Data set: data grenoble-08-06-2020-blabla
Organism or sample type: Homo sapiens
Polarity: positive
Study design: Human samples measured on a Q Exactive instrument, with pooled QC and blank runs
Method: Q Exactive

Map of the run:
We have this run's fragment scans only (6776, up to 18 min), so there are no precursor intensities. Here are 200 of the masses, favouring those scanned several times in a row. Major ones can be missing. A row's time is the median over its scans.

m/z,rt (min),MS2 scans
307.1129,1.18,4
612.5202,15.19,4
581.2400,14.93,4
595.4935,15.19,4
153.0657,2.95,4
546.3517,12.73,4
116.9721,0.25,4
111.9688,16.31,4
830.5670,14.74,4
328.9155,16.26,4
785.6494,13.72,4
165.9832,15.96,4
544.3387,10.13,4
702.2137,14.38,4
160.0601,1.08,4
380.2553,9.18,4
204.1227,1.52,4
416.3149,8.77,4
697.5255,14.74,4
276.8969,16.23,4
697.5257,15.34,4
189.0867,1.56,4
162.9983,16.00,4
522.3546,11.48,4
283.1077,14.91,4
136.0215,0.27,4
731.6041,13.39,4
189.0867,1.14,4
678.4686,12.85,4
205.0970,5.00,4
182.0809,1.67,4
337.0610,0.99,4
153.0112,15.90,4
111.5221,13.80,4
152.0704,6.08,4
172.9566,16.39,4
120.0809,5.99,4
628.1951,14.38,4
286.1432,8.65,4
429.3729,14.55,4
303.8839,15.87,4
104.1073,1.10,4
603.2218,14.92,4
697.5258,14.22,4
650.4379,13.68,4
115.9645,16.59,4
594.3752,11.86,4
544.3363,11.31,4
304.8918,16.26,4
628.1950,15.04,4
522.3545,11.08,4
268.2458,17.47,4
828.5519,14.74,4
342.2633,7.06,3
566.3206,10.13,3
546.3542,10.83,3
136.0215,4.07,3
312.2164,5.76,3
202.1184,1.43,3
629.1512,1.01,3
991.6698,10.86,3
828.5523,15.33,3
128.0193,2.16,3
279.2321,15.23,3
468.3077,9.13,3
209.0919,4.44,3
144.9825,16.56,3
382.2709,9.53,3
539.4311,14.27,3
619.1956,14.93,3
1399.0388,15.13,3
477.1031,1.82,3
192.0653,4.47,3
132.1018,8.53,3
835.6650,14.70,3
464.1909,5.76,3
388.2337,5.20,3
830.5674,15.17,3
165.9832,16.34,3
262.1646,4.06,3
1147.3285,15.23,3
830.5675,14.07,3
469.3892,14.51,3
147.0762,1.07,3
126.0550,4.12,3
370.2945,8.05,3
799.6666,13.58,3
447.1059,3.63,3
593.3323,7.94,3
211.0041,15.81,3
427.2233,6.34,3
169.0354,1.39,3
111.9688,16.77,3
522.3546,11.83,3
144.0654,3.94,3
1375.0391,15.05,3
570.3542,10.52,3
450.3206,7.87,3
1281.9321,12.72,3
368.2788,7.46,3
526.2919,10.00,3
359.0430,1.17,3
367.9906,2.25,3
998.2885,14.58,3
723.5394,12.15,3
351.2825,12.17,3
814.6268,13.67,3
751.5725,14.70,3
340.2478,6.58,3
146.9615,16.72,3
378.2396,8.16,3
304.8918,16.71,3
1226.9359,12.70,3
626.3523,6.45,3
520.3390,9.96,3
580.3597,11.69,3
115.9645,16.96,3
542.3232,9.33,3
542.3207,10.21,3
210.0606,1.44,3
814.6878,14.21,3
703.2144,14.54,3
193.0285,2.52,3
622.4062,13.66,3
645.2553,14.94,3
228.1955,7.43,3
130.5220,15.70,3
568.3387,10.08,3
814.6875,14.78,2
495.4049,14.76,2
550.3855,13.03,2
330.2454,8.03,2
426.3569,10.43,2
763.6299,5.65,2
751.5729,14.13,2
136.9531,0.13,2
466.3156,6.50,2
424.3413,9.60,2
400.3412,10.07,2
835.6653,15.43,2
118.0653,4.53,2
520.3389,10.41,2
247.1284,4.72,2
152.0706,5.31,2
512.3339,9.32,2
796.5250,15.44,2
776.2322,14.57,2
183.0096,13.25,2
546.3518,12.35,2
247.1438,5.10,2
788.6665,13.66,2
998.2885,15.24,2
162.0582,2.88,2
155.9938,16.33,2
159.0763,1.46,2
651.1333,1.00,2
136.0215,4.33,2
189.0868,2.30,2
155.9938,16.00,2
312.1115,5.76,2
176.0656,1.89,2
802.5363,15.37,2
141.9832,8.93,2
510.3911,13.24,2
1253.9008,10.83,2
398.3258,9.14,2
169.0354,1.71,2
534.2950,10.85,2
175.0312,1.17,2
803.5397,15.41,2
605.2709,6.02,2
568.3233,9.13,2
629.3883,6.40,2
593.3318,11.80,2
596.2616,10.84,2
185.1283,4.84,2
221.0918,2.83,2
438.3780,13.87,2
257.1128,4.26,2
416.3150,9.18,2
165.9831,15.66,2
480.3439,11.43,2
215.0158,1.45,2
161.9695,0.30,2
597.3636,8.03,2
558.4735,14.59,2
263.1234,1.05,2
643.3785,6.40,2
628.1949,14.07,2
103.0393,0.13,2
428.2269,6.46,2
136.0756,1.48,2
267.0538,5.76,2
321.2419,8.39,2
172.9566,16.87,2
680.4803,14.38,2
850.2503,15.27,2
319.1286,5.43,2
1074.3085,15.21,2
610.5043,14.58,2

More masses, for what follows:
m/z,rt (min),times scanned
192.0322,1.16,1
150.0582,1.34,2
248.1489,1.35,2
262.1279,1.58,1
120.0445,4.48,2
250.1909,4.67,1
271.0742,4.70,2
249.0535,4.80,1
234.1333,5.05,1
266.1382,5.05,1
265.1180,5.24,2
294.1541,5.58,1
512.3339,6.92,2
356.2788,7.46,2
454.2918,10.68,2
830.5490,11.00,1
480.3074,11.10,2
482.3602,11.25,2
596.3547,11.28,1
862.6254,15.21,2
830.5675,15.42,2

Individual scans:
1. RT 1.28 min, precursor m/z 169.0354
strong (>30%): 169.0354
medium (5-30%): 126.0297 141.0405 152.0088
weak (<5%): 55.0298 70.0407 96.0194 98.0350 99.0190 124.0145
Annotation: [M+H]+, C5H4N4O3, O=c1[nH]c(=O)c2[nH]c(=O)[nH]c2[nH]1, Uric acid [level 2]. Compound class: Imidazopyrimidines.
Annotated peaks: 169.0354 = C5H5N4O3+ (precursor); 141.0405 = C4H5N4O2+; 126.0297 = C4H4N3O2+; 124.0145 = C4H2N3O2+; 98.0350 = C3H4N3O+; 96.0194 = C3H2N3O+

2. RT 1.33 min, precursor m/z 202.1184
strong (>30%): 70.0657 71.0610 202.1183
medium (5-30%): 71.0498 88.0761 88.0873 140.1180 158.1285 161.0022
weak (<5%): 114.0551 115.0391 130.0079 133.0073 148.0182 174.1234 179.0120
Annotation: Tentative: 2-Oxo-5-(3,3-dimethylguanidine-1-yl)pentanoic acid (C8H15N3O3, [M+H]+), CN(C)C(=N)NCCCC(=O)C(=O)O, or a close isomer.
Annotated peaks: 202.1183 = C8H16N3O3+ (precursor); 174.1234 = C7H16N3O2+; 158.1285 = C7H16N3O+; 140.1180 = C7H14N3+; 115.0391 = C5H7O3+; 114.0551 = C5H8NO2+; 88.0873 = C3H10N3+; 71.0610 = C3H7N2+; 70.0657 = C4H8N+

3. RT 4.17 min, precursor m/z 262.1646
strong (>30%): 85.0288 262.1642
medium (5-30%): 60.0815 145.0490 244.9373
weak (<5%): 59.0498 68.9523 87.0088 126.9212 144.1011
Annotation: [M+H]+ of CAR 5:0;O, C12H23NO5 (rule-based lipid annotation).
Annotated peaks: 262.1642 = C12H24NO5+ (precursor); 145.0490 = C6H9O4+; 85.0288 = C4H5O2+; 60.0815 = C3H10N+; 59.0498 = C3H7O+

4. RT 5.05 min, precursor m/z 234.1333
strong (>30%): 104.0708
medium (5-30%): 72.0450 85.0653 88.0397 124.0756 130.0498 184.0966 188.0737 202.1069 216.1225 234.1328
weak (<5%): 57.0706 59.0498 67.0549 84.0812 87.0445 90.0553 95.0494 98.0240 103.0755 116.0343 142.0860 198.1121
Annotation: [M+H]+ of C10H19NO5; best candidate, uncertain: Methyl pantothenate, COC(=O)CCNC(=O)C(O)C(C)(C)CO. Likely class: Carboxylic acids and derivatives.
Annotated peaks: 234.1328 = C10H20NO5+ (precursor); 216.1225 = C10H18NO4+; 202.1069 = C9H16NO4+; 198.1121 = C10H16NO3+; 184.0966 = C9H14NO3+; 130.0498 = C5H8NO3+; 124.0756 = C7H10NO+; 104.0708 = C4H10NO2+; 88.0397 = C3H6NO2+; 87.0445 = C4H7O2+; 85.0653 = C5H9O+; 72.0450 = C3H6NO+
Possible structures for C10H19NO5 [M+H]+ (probability): 65% Methyl pantothenate, COC(=O)CCNC(=O)C(O)C(C)(C)CO; 35% none of these

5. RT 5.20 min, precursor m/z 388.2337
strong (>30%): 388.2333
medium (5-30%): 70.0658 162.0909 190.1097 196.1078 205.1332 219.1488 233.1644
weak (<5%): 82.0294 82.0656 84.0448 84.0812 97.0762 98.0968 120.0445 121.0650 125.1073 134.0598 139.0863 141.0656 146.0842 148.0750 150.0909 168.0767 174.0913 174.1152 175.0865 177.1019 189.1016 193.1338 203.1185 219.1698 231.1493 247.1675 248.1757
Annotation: [M+H]+, C20H29N5O3, COc1ccccc1N1CCN(CCCNc2cc(=O)n(C)c(=O)n2C)CC1, urapidil [level 2]. Class: Organoheterocyclic compounds > Diazinanes.
Annotated peaks: 388.2333 = C20H30N5O3+ (precursor); 248.1757 = C14H22N3O+; 247.1675 = C14H21N3O+•; 233.1644 = C14H21N2O+; 231.1493 = C14H19N2O+; 219.1488 = C13H19N2O+; 205.1332 = C12H17N2O+; 203.1185 = C12H15N2O+; 196.1078 = C9H14N3O2+; 193.1338 = C11H17N2O+; 190.1097 = C9H12N5+; 177.1019 = C10H13N2O+; 175.0865 = C10H11N2O+; 174.0913 = C11H12NO+; 168.0767 = C7H10N3O2+; 162.0909 = C10H12NO+; 150.0909 = C9H12NO+; 141.0656 = C6H9N2O2+; 139.0863 = C7H11N2O+; 134.0598 = C8H8NO+; 121.0650 = C8H9O+; 120.0445 = C7H6NO+; 98.0968 = C6H12N+; 84.0812 = C5H10N+; 84.0448 = C4H6NO+; 82.0656 = C5H8N+; 82.0294 = C4H4NO+; 70.0658 = C4H8N+

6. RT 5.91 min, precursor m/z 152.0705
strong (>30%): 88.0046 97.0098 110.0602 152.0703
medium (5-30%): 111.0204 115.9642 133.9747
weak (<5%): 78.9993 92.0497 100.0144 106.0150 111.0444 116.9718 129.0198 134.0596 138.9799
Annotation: [M+H]+ of C8H9NO2: Acetaminophen, CC(=O)Nc1ccc(O)cc1.
Annotated peaks: 152.0703 = C8H10NO2+ (precursor); 110.0602 = C6H8NO+
Possible structures for C8H9NO2 [M+H]+ (probability): 96% Acetaminophen, CC(=O)Nc1ccc(O)cc1; 4% none of these

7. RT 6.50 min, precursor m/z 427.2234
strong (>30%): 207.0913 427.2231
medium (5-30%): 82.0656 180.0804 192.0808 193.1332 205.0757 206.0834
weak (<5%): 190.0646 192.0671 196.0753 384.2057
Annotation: [M+H]+, C25H26N6O, CCCc1nc2c(n1Cc1ccc(-c3ccccc3-c3nn[nH]n3)cc1)C(=O)CCCC2, Pratosartan [level 2].
Annotated peaks: 427.2231 = C25H27N6O+ (precursor); 207.0913 = C14H11N2+; 206.0834 = C14H10N2+•; 205.0757 = C14H9N2+; 196.0753 = C13H10NO+; 193.1332 = C11H17N2O+; 192.0808 = C14H10N+; 190.0646 = C14H8N+; 180.0804 = C13H10N+

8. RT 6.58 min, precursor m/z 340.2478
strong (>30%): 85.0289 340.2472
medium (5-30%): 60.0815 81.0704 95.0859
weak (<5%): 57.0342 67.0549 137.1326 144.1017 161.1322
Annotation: Lipid: CAR 12:2 (C19H33NO4, [M+H]+). Double-bond position and branching are not determined.
Annotated peaks: 340.2472 = C19H34NO4+ (precursor); 95.0859 = C7H11+; 85.0289 = C4H5O2+; 81.0704 = C6H9+; 60.0815 = C3H10N+

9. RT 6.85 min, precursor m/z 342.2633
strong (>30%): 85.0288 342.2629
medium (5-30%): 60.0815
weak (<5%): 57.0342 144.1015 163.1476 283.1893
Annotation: Lipid: CAR 12:1 (C19H35NO4, [M+H]+).
Annotated peaks: 342.2629 = C19H36NO4+ (precursor); 85.0288 = C4H5O2+; 60.0815 = C3H10N+

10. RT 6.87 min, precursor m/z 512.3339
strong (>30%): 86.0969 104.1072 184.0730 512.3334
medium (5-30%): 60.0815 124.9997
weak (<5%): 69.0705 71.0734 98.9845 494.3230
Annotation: A weak lead: LPC 16:0;O, C24H50NO8P, [M+H]+.
Annotated peaks: 512.3334 = C24H51NO8P+ (precursor); 184.0730 = C5H15NO4P+; 124.9997 = C2H6O4P+; 104.1072 = C5H14NO+; 86.0969 = C5H12N+; 60.0815 = C3H10N+

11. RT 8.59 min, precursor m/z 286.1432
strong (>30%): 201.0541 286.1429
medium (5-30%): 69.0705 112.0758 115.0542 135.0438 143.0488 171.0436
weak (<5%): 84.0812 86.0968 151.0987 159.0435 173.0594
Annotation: Putatively Piperine (C17H19NO3, [M+H]+): O=C(C=CC=Cc1ccc2c(c1)OCO2)N1CCCCC1. Class: Alkaloids and derivatives.
Annotated peaks: 286.1429 = C17H20NO3+ (precursor); 201.0541 = C12H9O3+; 173.0594 = C11H9O2+; 171.0436 = C11H7O2+; 159.0435 = C10H7O2+; 143.0488 = C10H7O+; 135.0438 = C8H7O2+; 115.0542 = C9H7+; 112.0758 = C6H10NO+; 86.0968 = C5H12N+; 84.0812 = C5H10N+ tetrahydropyridinium (piperidine type); 69.0705 = C5H9+

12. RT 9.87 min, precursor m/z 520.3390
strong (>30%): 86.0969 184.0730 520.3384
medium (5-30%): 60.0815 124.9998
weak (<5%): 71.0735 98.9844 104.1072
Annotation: LPC 18:2, C26H50NO7P, [M+H]+; lysophosphatidylcholine by its class-specific fragments.
Annotated peaks: 520.3384 = C26H51NO7P+ (precursor); 184.0730 = C5H15NO4P+; 124.9998 = C2H6O4P+; 86.0969 = C5H12N+; 60.0815 = C3H10N+

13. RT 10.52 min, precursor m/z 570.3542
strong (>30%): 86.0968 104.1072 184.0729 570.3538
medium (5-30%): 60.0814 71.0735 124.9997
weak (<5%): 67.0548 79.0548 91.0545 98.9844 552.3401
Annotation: LPC 22:5, C30H52NO7P, [M+H]+; lysophosphatidylcholine by its class-specific fragments.
Annotated peaks: 570.3538 = C30H53NO7P+ (precursor); 184.0729 = C5H15NO4P+; 124.9997 = C2H6O4P+; 104.1072 = C5H14NO+; 86.0968 = C5H12N+; 60.0814 = C3H10N+

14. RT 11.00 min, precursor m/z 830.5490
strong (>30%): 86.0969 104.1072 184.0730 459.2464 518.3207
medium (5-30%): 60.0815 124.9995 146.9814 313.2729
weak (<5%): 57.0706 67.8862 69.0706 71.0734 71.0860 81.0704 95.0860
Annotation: [M+Na]+ of C42H82NO11P; a weak lead is CCCCCCCCCCCCCCCC(=O)OCC(COP(=O)([O-])OCC[N+](C)(C)C)OC(=O)CCCCCCCC1OOC(CCCCCCCC)O1 or something close to it.
Annotated peaks: 146.9814 = C2H5NaO4P+; 104.1072 = C5H14NO+; 86.0969 = C5H12N+; 60.0815 = C3H10N+; 57.0706 = C4H9+
Possible structures for C42H82NO11P [M+Na]+ (probability): 38% CCCCCCCCCCCCCCCC(=O)OCC(COP(=O)([O-])OCC[N+](C)(C)C)OC(=O)CCCCCCCC1OOC(CCCCCCCC)O1; 62% none of these

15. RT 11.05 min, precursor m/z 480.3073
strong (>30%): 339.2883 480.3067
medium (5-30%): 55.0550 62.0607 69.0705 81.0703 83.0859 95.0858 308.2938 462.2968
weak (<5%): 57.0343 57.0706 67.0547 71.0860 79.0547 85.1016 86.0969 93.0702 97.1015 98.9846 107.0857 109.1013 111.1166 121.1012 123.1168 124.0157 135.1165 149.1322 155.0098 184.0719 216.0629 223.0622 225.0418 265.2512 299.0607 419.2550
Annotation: Level 3: LPE 18:1 | C23H46NO7P | [M+H]+.
Annotated peaks: 480.3067 = C23H47NO7P+ (precursor); 419.2550 = C21H40O6P+; 155.0098 = C3H8O5P+; 149.1322 = C11H17+; 135.1165 = C10H15+; 121.1012 = C9H13+; 111.1166 = C8H15+; 109.1013 = C8H13+; 107.0857 = C8H11+; 98.9846 = H4O4P+; 97.1015 = C7H13+; 95.0858 = C7H11+; 93.0702 = C7H9+; 83.0859 = C6H11+; 81.0703 = C6H9+; 71.0860 = C5H11+; 69.0705 = C5H9+; 67.0547 = C5H7+; 62.0607 = C2H8NO+; 57.0706 = C4H9+; 57.0343 = C3H5O+; 55.0550 = C4H7+

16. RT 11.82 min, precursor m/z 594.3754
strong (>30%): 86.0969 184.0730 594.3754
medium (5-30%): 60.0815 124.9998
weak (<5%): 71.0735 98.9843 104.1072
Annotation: Likely the lipid PC 21:1;O (C29H57NO9P, [M]+).
Annotated peaks: 594.3754 = C29H57NO9P+ (precursor); 184.0730 = C5H15NO4P+; 124.9998 = C2H6O4P+; 86.0969 = C5H12N+; 60.0815 = C3H10N+

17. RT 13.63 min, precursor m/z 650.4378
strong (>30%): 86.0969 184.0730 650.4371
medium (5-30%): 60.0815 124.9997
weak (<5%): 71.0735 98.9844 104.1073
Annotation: Likely the lipid PC 25:1;O (C33H65NO9P, [M]+).
Annotated peaks: 650.4371 = C33H65NO9P+ (precursor); 184.0730 = C5H15NO4P+; 124.9997 = C2H6O4P+; 86.0969 = C5H12N+; 60.0815 = C3H10N+

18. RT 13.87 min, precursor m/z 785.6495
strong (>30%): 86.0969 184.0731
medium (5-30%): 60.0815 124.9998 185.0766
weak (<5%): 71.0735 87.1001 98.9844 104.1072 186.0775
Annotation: sphingomyelin; SM 40:2;O2; C45H89N2O6P; [M+H]+. Sum composition; the individual chains are not resolved.
Annotated peaks: 184.0731 = C5H15NO4P+; 124.9998 = C2H6O4P+; 86.0969 = C5H12N+; 60.0815 = C3H10N+

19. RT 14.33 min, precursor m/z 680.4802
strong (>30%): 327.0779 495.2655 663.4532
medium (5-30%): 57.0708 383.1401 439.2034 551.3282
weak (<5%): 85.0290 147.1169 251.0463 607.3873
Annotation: [M+NH4]+ of C42H63O4P, probably Tris(2,4-di-tert-butylphenyl)phosphate, CC(C)(C)c1ccc(OP(=O)(Oc2ccc(C(C)(C)C)cc2C(C)(C)C)Oc2ccc(C(C)(C)C)cc2C(C)(C)C)c(C(C)(C)C)c1. Likely class: Organic phosphoric acids and derivatives.
Annotated peaks: 663.4532 = C42H64O4P+; 551.3282 = C34H48O4P+; 495.2655 = C30H40O4P+; 439.2034 = C26H32O4P+; 383.1401 = C22H24O4P+; 327.0779 = C18H16O4P+; 251.0463 = C12H12O4P+; 57.0708 = C4H9+
Possible structures for C42H63O4P [M+NH4]+ (probability): 73% Tris(2,4-di-tert-butylphenyl)phosphate, CC(C)(C)c1ccc(OP(=O)(Oc2ccc(C(C)(C)C)cc2C(C)(C)C)Oc2ccc(C(C)(C)C)cc2C(C)(C)C)c(C(C)(C)C)c1; 27% none of these

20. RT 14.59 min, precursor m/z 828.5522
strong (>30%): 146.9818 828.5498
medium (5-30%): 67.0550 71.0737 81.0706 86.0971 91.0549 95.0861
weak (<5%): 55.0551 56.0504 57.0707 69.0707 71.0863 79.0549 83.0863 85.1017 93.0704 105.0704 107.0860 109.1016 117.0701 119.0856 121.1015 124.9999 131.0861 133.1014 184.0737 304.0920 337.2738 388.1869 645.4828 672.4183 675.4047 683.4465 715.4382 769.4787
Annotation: Likely the lipid PC 38:6 (C46H80NO8P, [M+Na]+).
Annotated peaks: 828.5498 = C46H80NNaO8P+ (precursor); 146.9818 = C2H5NaO4P+; 133.1014 = C10H13+; 119.0856 = C9H11+; 109.1016 = C8H13+; 105.0704 = C8H9+; 95.0861 = C7H11+; 93.0704 = C7H9+; 91.0549 = C7H7+; 86.0971 = C5H12N+; 81.0706 = C6H9+; 79.0549 = C6H7+; 71.0863 = C5H11+; 69.0707 = C5H9+; 67.0550 = C5H7+; 57.0707 = C4H9+; 56.0504 = C3H6N+; 55.0551 = C4H7+

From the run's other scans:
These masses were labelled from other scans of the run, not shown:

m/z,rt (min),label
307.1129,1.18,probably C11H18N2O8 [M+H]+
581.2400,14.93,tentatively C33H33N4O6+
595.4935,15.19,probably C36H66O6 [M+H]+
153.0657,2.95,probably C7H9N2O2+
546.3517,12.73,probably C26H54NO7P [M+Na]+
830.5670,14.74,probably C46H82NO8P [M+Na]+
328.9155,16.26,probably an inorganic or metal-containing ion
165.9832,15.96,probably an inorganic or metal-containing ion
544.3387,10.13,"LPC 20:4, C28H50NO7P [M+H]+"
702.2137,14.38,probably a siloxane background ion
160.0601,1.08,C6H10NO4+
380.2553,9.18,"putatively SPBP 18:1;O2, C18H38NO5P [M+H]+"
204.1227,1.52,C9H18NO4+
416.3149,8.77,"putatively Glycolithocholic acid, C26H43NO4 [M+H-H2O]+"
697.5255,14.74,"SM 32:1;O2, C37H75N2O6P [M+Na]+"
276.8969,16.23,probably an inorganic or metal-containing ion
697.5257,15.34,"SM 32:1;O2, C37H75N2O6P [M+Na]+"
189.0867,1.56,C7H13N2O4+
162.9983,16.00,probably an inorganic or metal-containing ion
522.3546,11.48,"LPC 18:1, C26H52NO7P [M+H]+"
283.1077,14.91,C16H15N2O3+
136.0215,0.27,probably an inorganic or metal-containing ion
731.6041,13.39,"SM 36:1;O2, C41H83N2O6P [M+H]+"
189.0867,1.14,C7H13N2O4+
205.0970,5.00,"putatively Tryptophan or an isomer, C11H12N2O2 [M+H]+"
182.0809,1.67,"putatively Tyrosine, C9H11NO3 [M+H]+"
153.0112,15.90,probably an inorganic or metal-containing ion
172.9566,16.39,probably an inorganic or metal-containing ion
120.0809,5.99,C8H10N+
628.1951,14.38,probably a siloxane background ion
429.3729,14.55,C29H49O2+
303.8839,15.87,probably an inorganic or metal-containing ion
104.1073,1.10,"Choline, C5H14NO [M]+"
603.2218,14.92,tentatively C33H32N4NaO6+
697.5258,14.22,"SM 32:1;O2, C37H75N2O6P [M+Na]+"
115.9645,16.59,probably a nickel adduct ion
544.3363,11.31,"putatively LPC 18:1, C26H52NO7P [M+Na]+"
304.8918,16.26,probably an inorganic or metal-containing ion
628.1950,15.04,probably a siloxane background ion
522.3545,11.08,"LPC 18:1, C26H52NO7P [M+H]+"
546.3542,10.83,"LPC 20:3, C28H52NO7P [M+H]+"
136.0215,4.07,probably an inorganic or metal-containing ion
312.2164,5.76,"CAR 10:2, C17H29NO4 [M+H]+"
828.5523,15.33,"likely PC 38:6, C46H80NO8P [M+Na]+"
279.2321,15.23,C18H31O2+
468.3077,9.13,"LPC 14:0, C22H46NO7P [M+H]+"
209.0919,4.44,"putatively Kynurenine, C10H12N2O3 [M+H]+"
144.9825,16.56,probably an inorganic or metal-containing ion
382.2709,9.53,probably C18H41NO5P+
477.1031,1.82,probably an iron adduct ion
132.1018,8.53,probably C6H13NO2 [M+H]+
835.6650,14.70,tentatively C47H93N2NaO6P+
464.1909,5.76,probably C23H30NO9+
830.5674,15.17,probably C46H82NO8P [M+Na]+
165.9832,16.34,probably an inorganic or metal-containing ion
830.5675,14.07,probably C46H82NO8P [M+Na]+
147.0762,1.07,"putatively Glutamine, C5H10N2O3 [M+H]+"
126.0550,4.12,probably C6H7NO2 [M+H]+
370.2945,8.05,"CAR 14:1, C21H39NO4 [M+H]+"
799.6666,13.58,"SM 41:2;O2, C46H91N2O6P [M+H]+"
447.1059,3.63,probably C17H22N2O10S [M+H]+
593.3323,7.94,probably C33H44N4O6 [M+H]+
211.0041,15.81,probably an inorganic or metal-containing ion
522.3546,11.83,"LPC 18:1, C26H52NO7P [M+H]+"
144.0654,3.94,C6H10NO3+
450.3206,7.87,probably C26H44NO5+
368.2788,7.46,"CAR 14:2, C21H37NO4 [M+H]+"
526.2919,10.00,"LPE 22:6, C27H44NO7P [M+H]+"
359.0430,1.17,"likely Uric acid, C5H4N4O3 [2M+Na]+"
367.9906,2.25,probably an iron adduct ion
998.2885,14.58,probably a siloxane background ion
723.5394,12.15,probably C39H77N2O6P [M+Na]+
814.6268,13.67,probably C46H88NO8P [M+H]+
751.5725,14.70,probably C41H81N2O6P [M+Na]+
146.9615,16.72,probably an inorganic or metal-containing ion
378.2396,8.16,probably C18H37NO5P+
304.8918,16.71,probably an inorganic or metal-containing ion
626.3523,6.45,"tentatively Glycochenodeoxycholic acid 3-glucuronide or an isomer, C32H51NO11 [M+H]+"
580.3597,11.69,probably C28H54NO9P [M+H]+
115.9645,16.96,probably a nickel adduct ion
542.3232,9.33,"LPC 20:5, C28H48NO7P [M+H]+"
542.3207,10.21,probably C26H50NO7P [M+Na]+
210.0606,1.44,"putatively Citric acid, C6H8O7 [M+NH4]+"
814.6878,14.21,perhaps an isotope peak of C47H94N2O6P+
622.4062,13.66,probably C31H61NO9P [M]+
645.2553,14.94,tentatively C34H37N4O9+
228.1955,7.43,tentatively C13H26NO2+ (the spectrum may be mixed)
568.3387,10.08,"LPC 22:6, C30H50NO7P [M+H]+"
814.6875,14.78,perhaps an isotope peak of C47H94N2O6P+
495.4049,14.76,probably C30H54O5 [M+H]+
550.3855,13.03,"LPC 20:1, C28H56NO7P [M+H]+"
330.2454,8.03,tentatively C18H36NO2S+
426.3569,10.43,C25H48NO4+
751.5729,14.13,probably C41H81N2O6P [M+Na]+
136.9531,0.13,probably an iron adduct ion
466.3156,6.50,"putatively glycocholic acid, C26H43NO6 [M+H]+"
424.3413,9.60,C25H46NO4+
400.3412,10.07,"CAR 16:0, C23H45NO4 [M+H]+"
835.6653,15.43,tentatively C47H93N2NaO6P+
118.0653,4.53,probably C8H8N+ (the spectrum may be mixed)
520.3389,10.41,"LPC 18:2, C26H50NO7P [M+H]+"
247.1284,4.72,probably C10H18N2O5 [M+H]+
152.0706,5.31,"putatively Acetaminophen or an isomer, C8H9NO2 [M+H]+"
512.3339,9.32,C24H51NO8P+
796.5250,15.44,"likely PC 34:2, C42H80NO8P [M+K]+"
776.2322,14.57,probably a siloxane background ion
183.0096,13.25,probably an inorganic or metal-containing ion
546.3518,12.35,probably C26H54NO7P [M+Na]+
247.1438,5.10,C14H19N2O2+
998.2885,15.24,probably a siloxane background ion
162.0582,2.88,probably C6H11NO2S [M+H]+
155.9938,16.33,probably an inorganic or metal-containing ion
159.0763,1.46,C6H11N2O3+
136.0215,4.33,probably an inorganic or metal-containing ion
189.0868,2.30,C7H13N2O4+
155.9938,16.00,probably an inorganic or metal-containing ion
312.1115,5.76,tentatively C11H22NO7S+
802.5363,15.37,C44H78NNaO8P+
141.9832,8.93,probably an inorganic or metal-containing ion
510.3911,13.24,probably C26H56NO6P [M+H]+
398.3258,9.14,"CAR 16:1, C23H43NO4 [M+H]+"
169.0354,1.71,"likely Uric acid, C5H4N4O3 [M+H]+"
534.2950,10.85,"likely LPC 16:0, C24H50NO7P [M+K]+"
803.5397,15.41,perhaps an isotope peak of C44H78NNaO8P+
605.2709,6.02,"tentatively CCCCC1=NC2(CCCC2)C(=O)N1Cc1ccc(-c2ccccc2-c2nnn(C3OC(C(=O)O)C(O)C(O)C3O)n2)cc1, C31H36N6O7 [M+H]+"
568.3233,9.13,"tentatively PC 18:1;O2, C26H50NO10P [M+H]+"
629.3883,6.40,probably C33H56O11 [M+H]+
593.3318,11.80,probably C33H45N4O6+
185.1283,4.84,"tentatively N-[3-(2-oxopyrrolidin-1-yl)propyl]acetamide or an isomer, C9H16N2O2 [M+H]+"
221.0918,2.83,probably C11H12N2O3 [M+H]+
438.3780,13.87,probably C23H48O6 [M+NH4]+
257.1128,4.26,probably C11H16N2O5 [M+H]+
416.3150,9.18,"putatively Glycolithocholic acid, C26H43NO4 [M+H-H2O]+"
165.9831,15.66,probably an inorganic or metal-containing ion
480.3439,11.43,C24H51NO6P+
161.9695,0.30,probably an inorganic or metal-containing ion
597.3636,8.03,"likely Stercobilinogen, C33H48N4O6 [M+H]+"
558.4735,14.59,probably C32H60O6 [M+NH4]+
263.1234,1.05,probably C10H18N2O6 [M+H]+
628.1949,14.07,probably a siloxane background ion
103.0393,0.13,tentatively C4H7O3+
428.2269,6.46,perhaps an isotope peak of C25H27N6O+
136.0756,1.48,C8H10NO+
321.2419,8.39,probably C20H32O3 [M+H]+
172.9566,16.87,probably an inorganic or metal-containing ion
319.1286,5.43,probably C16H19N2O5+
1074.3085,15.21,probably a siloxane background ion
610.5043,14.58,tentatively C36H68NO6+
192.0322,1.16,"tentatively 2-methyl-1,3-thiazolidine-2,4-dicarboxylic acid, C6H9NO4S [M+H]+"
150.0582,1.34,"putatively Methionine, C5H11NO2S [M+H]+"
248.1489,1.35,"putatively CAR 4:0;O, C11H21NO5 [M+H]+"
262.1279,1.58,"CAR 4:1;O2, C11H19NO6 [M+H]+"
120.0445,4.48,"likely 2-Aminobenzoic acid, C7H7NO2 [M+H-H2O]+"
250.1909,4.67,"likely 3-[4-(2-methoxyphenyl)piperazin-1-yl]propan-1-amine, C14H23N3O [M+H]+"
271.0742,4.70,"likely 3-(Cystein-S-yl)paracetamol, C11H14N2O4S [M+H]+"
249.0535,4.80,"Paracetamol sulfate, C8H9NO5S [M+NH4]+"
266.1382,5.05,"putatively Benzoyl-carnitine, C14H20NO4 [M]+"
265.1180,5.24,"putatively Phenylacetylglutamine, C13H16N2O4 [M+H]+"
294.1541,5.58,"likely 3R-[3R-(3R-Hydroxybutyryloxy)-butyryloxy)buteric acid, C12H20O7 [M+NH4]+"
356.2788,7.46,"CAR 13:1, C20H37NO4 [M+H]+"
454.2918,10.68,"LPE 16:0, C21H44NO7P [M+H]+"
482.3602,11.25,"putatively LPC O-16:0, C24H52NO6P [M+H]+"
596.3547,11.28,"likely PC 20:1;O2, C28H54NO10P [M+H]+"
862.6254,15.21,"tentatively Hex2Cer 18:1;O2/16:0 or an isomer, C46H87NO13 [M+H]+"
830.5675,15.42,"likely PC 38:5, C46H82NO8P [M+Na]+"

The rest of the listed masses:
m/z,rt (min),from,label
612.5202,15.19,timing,probably [M+NH4]+ of the molecule that gives 595.4935 (C36H66O6)
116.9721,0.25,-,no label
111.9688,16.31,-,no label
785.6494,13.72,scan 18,"SM 40:2;O2, C45H89N2O6P [M+H]+"
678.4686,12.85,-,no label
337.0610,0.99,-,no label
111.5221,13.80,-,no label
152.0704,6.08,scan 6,"Acetaminophen, C8H9NO2 [M+H]+"
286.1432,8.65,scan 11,"putatively Piperine, C17H19NO3 [M+H]+"
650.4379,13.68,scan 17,"likely PC 25:1;O, C33H65NO9P [M]+"
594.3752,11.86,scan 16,"likely PC 21:1;O, C29H57NO9P [M]+"
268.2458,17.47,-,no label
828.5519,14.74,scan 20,"likely PC 38:6, C46H80NO8P [M+Na]+"
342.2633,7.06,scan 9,"CAR 12:1, C19H35NO4 [M+H]+"
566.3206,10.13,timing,probably [M+Na]+ of the molecule that gives 544.3387 (LPC 20:4)
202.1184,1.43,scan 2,"tentatively 2-Oxo-5-(3,3-dimethylguanidine-1-yl)pentanoic acid or an isomer, C8H15N3O3 [M+H]+"
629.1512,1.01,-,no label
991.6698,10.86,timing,probably [2M+H]+ of the molecule that gives 534.2950 (likely LPC 16:0)
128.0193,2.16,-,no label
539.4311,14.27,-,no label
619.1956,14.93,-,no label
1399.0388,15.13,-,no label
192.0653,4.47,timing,probably [M+H-NH3]+ of the molecule that gives 209.0919 (putatively Kynurenine)
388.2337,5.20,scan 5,"putatively urapidil, C20H29N5O3 [M+H]+"
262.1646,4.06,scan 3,"CAR 5:0;O, C12H23NO5 [M+H]+"
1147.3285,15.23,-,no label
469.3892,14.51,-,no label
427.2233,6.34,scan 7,"putatively Pratosartan, C25H26N6O [M+H]+"
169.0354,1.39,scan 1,"putatively Uric acid, C5H4N4O3 [M+H]+"
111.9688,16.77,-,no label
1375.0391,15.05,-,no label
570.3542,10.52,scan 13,"LPC 22:5, C30H52NO7P [M+H]+"
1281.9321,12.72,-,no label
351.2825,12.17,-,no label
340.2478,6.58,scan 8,"CAR 12:2, C19H33NO4 [M+H]+"
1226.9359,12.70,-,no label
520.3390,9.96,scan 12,"LPC 18:2, C26H50NO7P [M+H]+"
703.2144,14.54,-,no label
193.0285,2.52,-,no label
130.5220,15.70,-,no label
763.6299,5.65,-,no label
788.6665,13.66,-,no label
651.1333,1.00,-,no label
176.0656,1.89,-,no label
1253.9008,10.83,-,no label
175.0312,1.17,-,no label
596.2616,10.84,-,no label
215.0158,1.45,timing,probably [M+Na]+ of the molecule that gives 210.0606 (putatively Citric acid)
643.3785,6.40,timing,probably [M+NH4]+ of the molecule that gives 626.3523 (tentatively Glycochenodeoxycholic acid 3-glucuronide or an isomer)
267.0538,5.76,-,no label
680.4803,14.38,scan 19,"likely Tris(2,4-di-tert-butylphenyl)phosphate, C42H63O4P [M+NH4]+, usually a lab contaminant"
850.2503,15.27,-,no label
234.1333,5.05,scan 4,"tentatively Methyl pantothenate, C10H19NO5 [M+H]+"
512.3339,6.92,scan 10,"tentatively LPC 16:0;O, C24H50NO8P [M+H]+"
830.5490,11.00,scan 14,"tentatively CCCCCCCCCCCCCCCC(=O)OCC(COP(=O)([O-])OCC[N+](C)(C)C)OC(=O)CCCCCCCC1OOC(CCCCCCCC)O1 or an isomer, C42H82NO11P [M+Na]+"
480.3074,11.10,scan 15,"LPE 18:1, C23H46NO7P [M+H]+"

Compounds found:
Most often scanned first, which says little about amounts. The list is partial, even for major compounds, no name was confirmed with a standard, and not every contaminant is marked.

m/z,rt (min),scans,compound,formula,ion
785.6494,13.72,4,SM 40:2;O2,C45H89N2O6P,[M+H]+
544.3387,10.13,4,LPC 20:4,C28H50NO7P,[M+H]+
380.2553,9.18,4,putatively SPBP 18:1;O2,C18H38NO5P,[M+H]+
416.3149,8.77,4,putatively Glycolithocholic acid,C26H43NO4,[M+H-H2O]+
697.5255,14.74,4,SM 32:1;O2,C37H75N2O6P,[M+Na]+
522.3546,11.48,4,LPC 18:1,C26H52NO7P,[M+H]+
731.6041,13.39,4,SM 36:1;O2,C41H83N2O6P,[M+H]+
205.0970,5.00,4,putatively Tryptophan or an isomer,C11H12N2O2,[M+H]+
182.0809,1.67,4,putatively Tyrosine,C9H11NO3,[M+H]+
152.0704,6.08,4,Acetaminophen,C8H9NO2,[M+H]+
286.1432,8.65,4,putatively Piperine,C17H19NO3,[M+H]+
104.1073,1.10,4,Choline,C5H14NO,[M]+
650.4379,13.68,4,likely PC 25:1;O,C33H65NO9P,[M]+
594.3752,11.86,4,likely PC 21:1;O,C29H57NO9P,[M]+
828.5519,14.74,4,likely PC 38:6,C46H80NO8P,[M+Na]+
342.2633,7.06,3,CAR 12:1,C19H35NO4,[M+H]+
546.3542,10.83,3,LPC 20:3,C28H52NO7P,[M+H]+
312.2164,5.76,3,CAR 10:2,C17H29NO4,[M+H]+
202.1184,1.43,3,"tentatively 2-Oxo-5-(3,3-dimethylguanidine-1-yl)pentanoic acid or an isomer",C8H15N3O3,[M+H]+
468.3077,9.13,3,LPC 14:0,C22H46NO7P,[M+H]+
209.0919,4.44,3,putatively Kynurenine,C10H12N2O3,[M+H]+
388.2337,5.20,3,putatively urapidil,C20H29N5O3,[M+H]+
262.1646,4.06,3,CAR 5:0;O,C12H23NO5,[M+H]+
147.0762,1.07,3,putatively Glutamine,C5H10N2O3,[M+H]+
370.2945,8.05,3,CAR 14:1,C21H39NO4,[M+H]+
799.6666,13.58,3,SM 41:2;O2,C46H91N2O6P,[M+H]+
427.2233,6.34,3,putatively Pratosartan,C25H26N6O,[M+H]+
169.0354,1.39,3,putatively Uric acid,C5H4N4O3,[M+H]+
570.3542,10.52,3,LPC 22:5,C30H52NO7P,[M+H]+
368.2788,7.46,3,CAR 14:2,C21H37NO4,[M+H]+
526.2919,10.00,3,LPE 22:6,C27H44NO7P,[M+H]+
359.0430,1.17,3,likely Uric acid,C5H4N4O3,[2M+Na]+
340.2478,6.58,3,CAR 12:2,C19H33NO4,[M+H]+
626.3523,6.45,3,tentatively Glycochenodeoxycholic acid 3-glucuronide or an isomer,C32H51NO11,[M+H]+
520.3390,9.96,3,LPC 18:2,C26H50NO7P,[M+H]+
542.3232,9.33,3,LPC 20:5,C28H48NO7P,[M+H]+
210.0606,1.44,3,putatively Citric acid,C6H8O7,[M+NH4]+
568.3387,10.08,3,LPC 22:6,C30H50NO7P,[M+H]+
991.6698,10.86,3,likely LPC 16:0,C24H50NO7P,probably [2M+H]+
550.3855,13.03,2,LPC 20:1,C28H56NO7P,[M+H]+
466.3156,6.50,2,putatively glycocholic acid,C26H43NO6,[M+H]+
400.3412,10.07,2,CAR 16:0,C23H45NO4,[M+H]+
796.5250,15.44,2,likely PC 34:2,C42H80NO8P,[M+K]+
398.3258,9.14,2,CAR 16:1,C23H43NO4,[M+H]+
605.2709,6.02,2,tentatively CCCCC1=NC2(CCCC2)C(=O)N1Cc1ccc(-c2ccccc2-c2nnn(C3OC(C(=O)O)C(O)C(O)C3O)n2)cc1,C31H36N6O7,[M+H]+
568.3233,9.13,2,tentatively PC 18:1;O2,C26H50NO10P,[M+H]+
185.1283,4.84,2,tentatively N-[3-(2-oxopyrrolidin-1-yl)propyl]acetamide or an isomer,C9H16N2O2,[M+H]+
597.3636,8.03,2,likely Stercobilinogen,C33H48N4O6,[M+H]+
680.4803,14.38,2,"likely Tris(2,4-di-tert-butylphenyl)phosphate, usually a lab contaminant",C42H63O4P,[M+NH4]+
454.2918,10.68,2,LPE 16:0,C21H44NO7P,[M+H]+
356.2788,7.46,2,CAR 13:1,C20H37NO4,[M+H]+
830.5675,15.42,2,likely PC 38:5,C46H82NO8P,[M+Na]+
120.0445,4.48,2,likely 2-Aminobenzoic acid,C7H7NO2,[M+H-H2O]+
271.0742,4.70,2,likely 3-(Cystein-S-yl)paracetamol,C11H14N2O4S,[M+H]+
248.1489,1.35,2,putatively CAR 4:0;O,C11H21NO5,[M+H]+
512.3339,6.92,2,tentatively LPC 16:0;O,C24H50NO8P,[M+H]+
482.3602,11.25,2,putatively LPC O-16:0,C24H52NO6P,[M+H]+
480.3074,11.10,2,LPE 18:1,C23H46NO7P,[M+H]+
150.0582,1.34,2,putatively Methionine,C5H11NO2S,[M+H]+
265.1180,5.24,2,putatively Phenylacetylglutamine,C13H16N2O4,[M+H]+
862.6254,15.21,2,tentatively Hex2Cer 18:1;O2/16:0 or an isomer,C46H87NO13,[M+H]+
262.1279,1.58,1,CAR 4:1;O2,C11H19NO6,[M+H]+
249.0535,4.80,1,Paracetamol sulfate,C8H9NO5S,[M+NH4]+
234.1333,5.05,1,tentatively Methyl pantothenate,C10H19NO5,[M+H]+
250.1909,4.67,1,likely 3-[4-(2-methoxyphenyl)piperazin-1-yl]propan-1-amine,C14H23N3O,[M+H]+
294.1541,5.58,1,likely 3R-[3R-(3R-Hydroxybutyryloxy)-butyryloxy)buteric acid,C12H20O7,[M+NH4]+
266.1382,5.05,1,putatively Benzoyl-carnitine,C14H20NO4,[M]+
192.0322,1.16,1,"tentatively 2-methyl-1,3-thiazolidine-2,4-dicarboxylic acid",C6H9NO4S,[M+H]+
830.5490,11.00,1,tentatively CCCCCCCCCCCCCCCC(=O)OCC(COP(=O)([O-])OCC[N+](C)(C)C)OC(=O)CCCCCCCC1OOC(CCCCCCCC)O1 or an isomer,C42H82NO11P,[M+Na]+
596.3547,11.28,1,likely PC 20:1;O2,C28H54NO10P,[M+H]+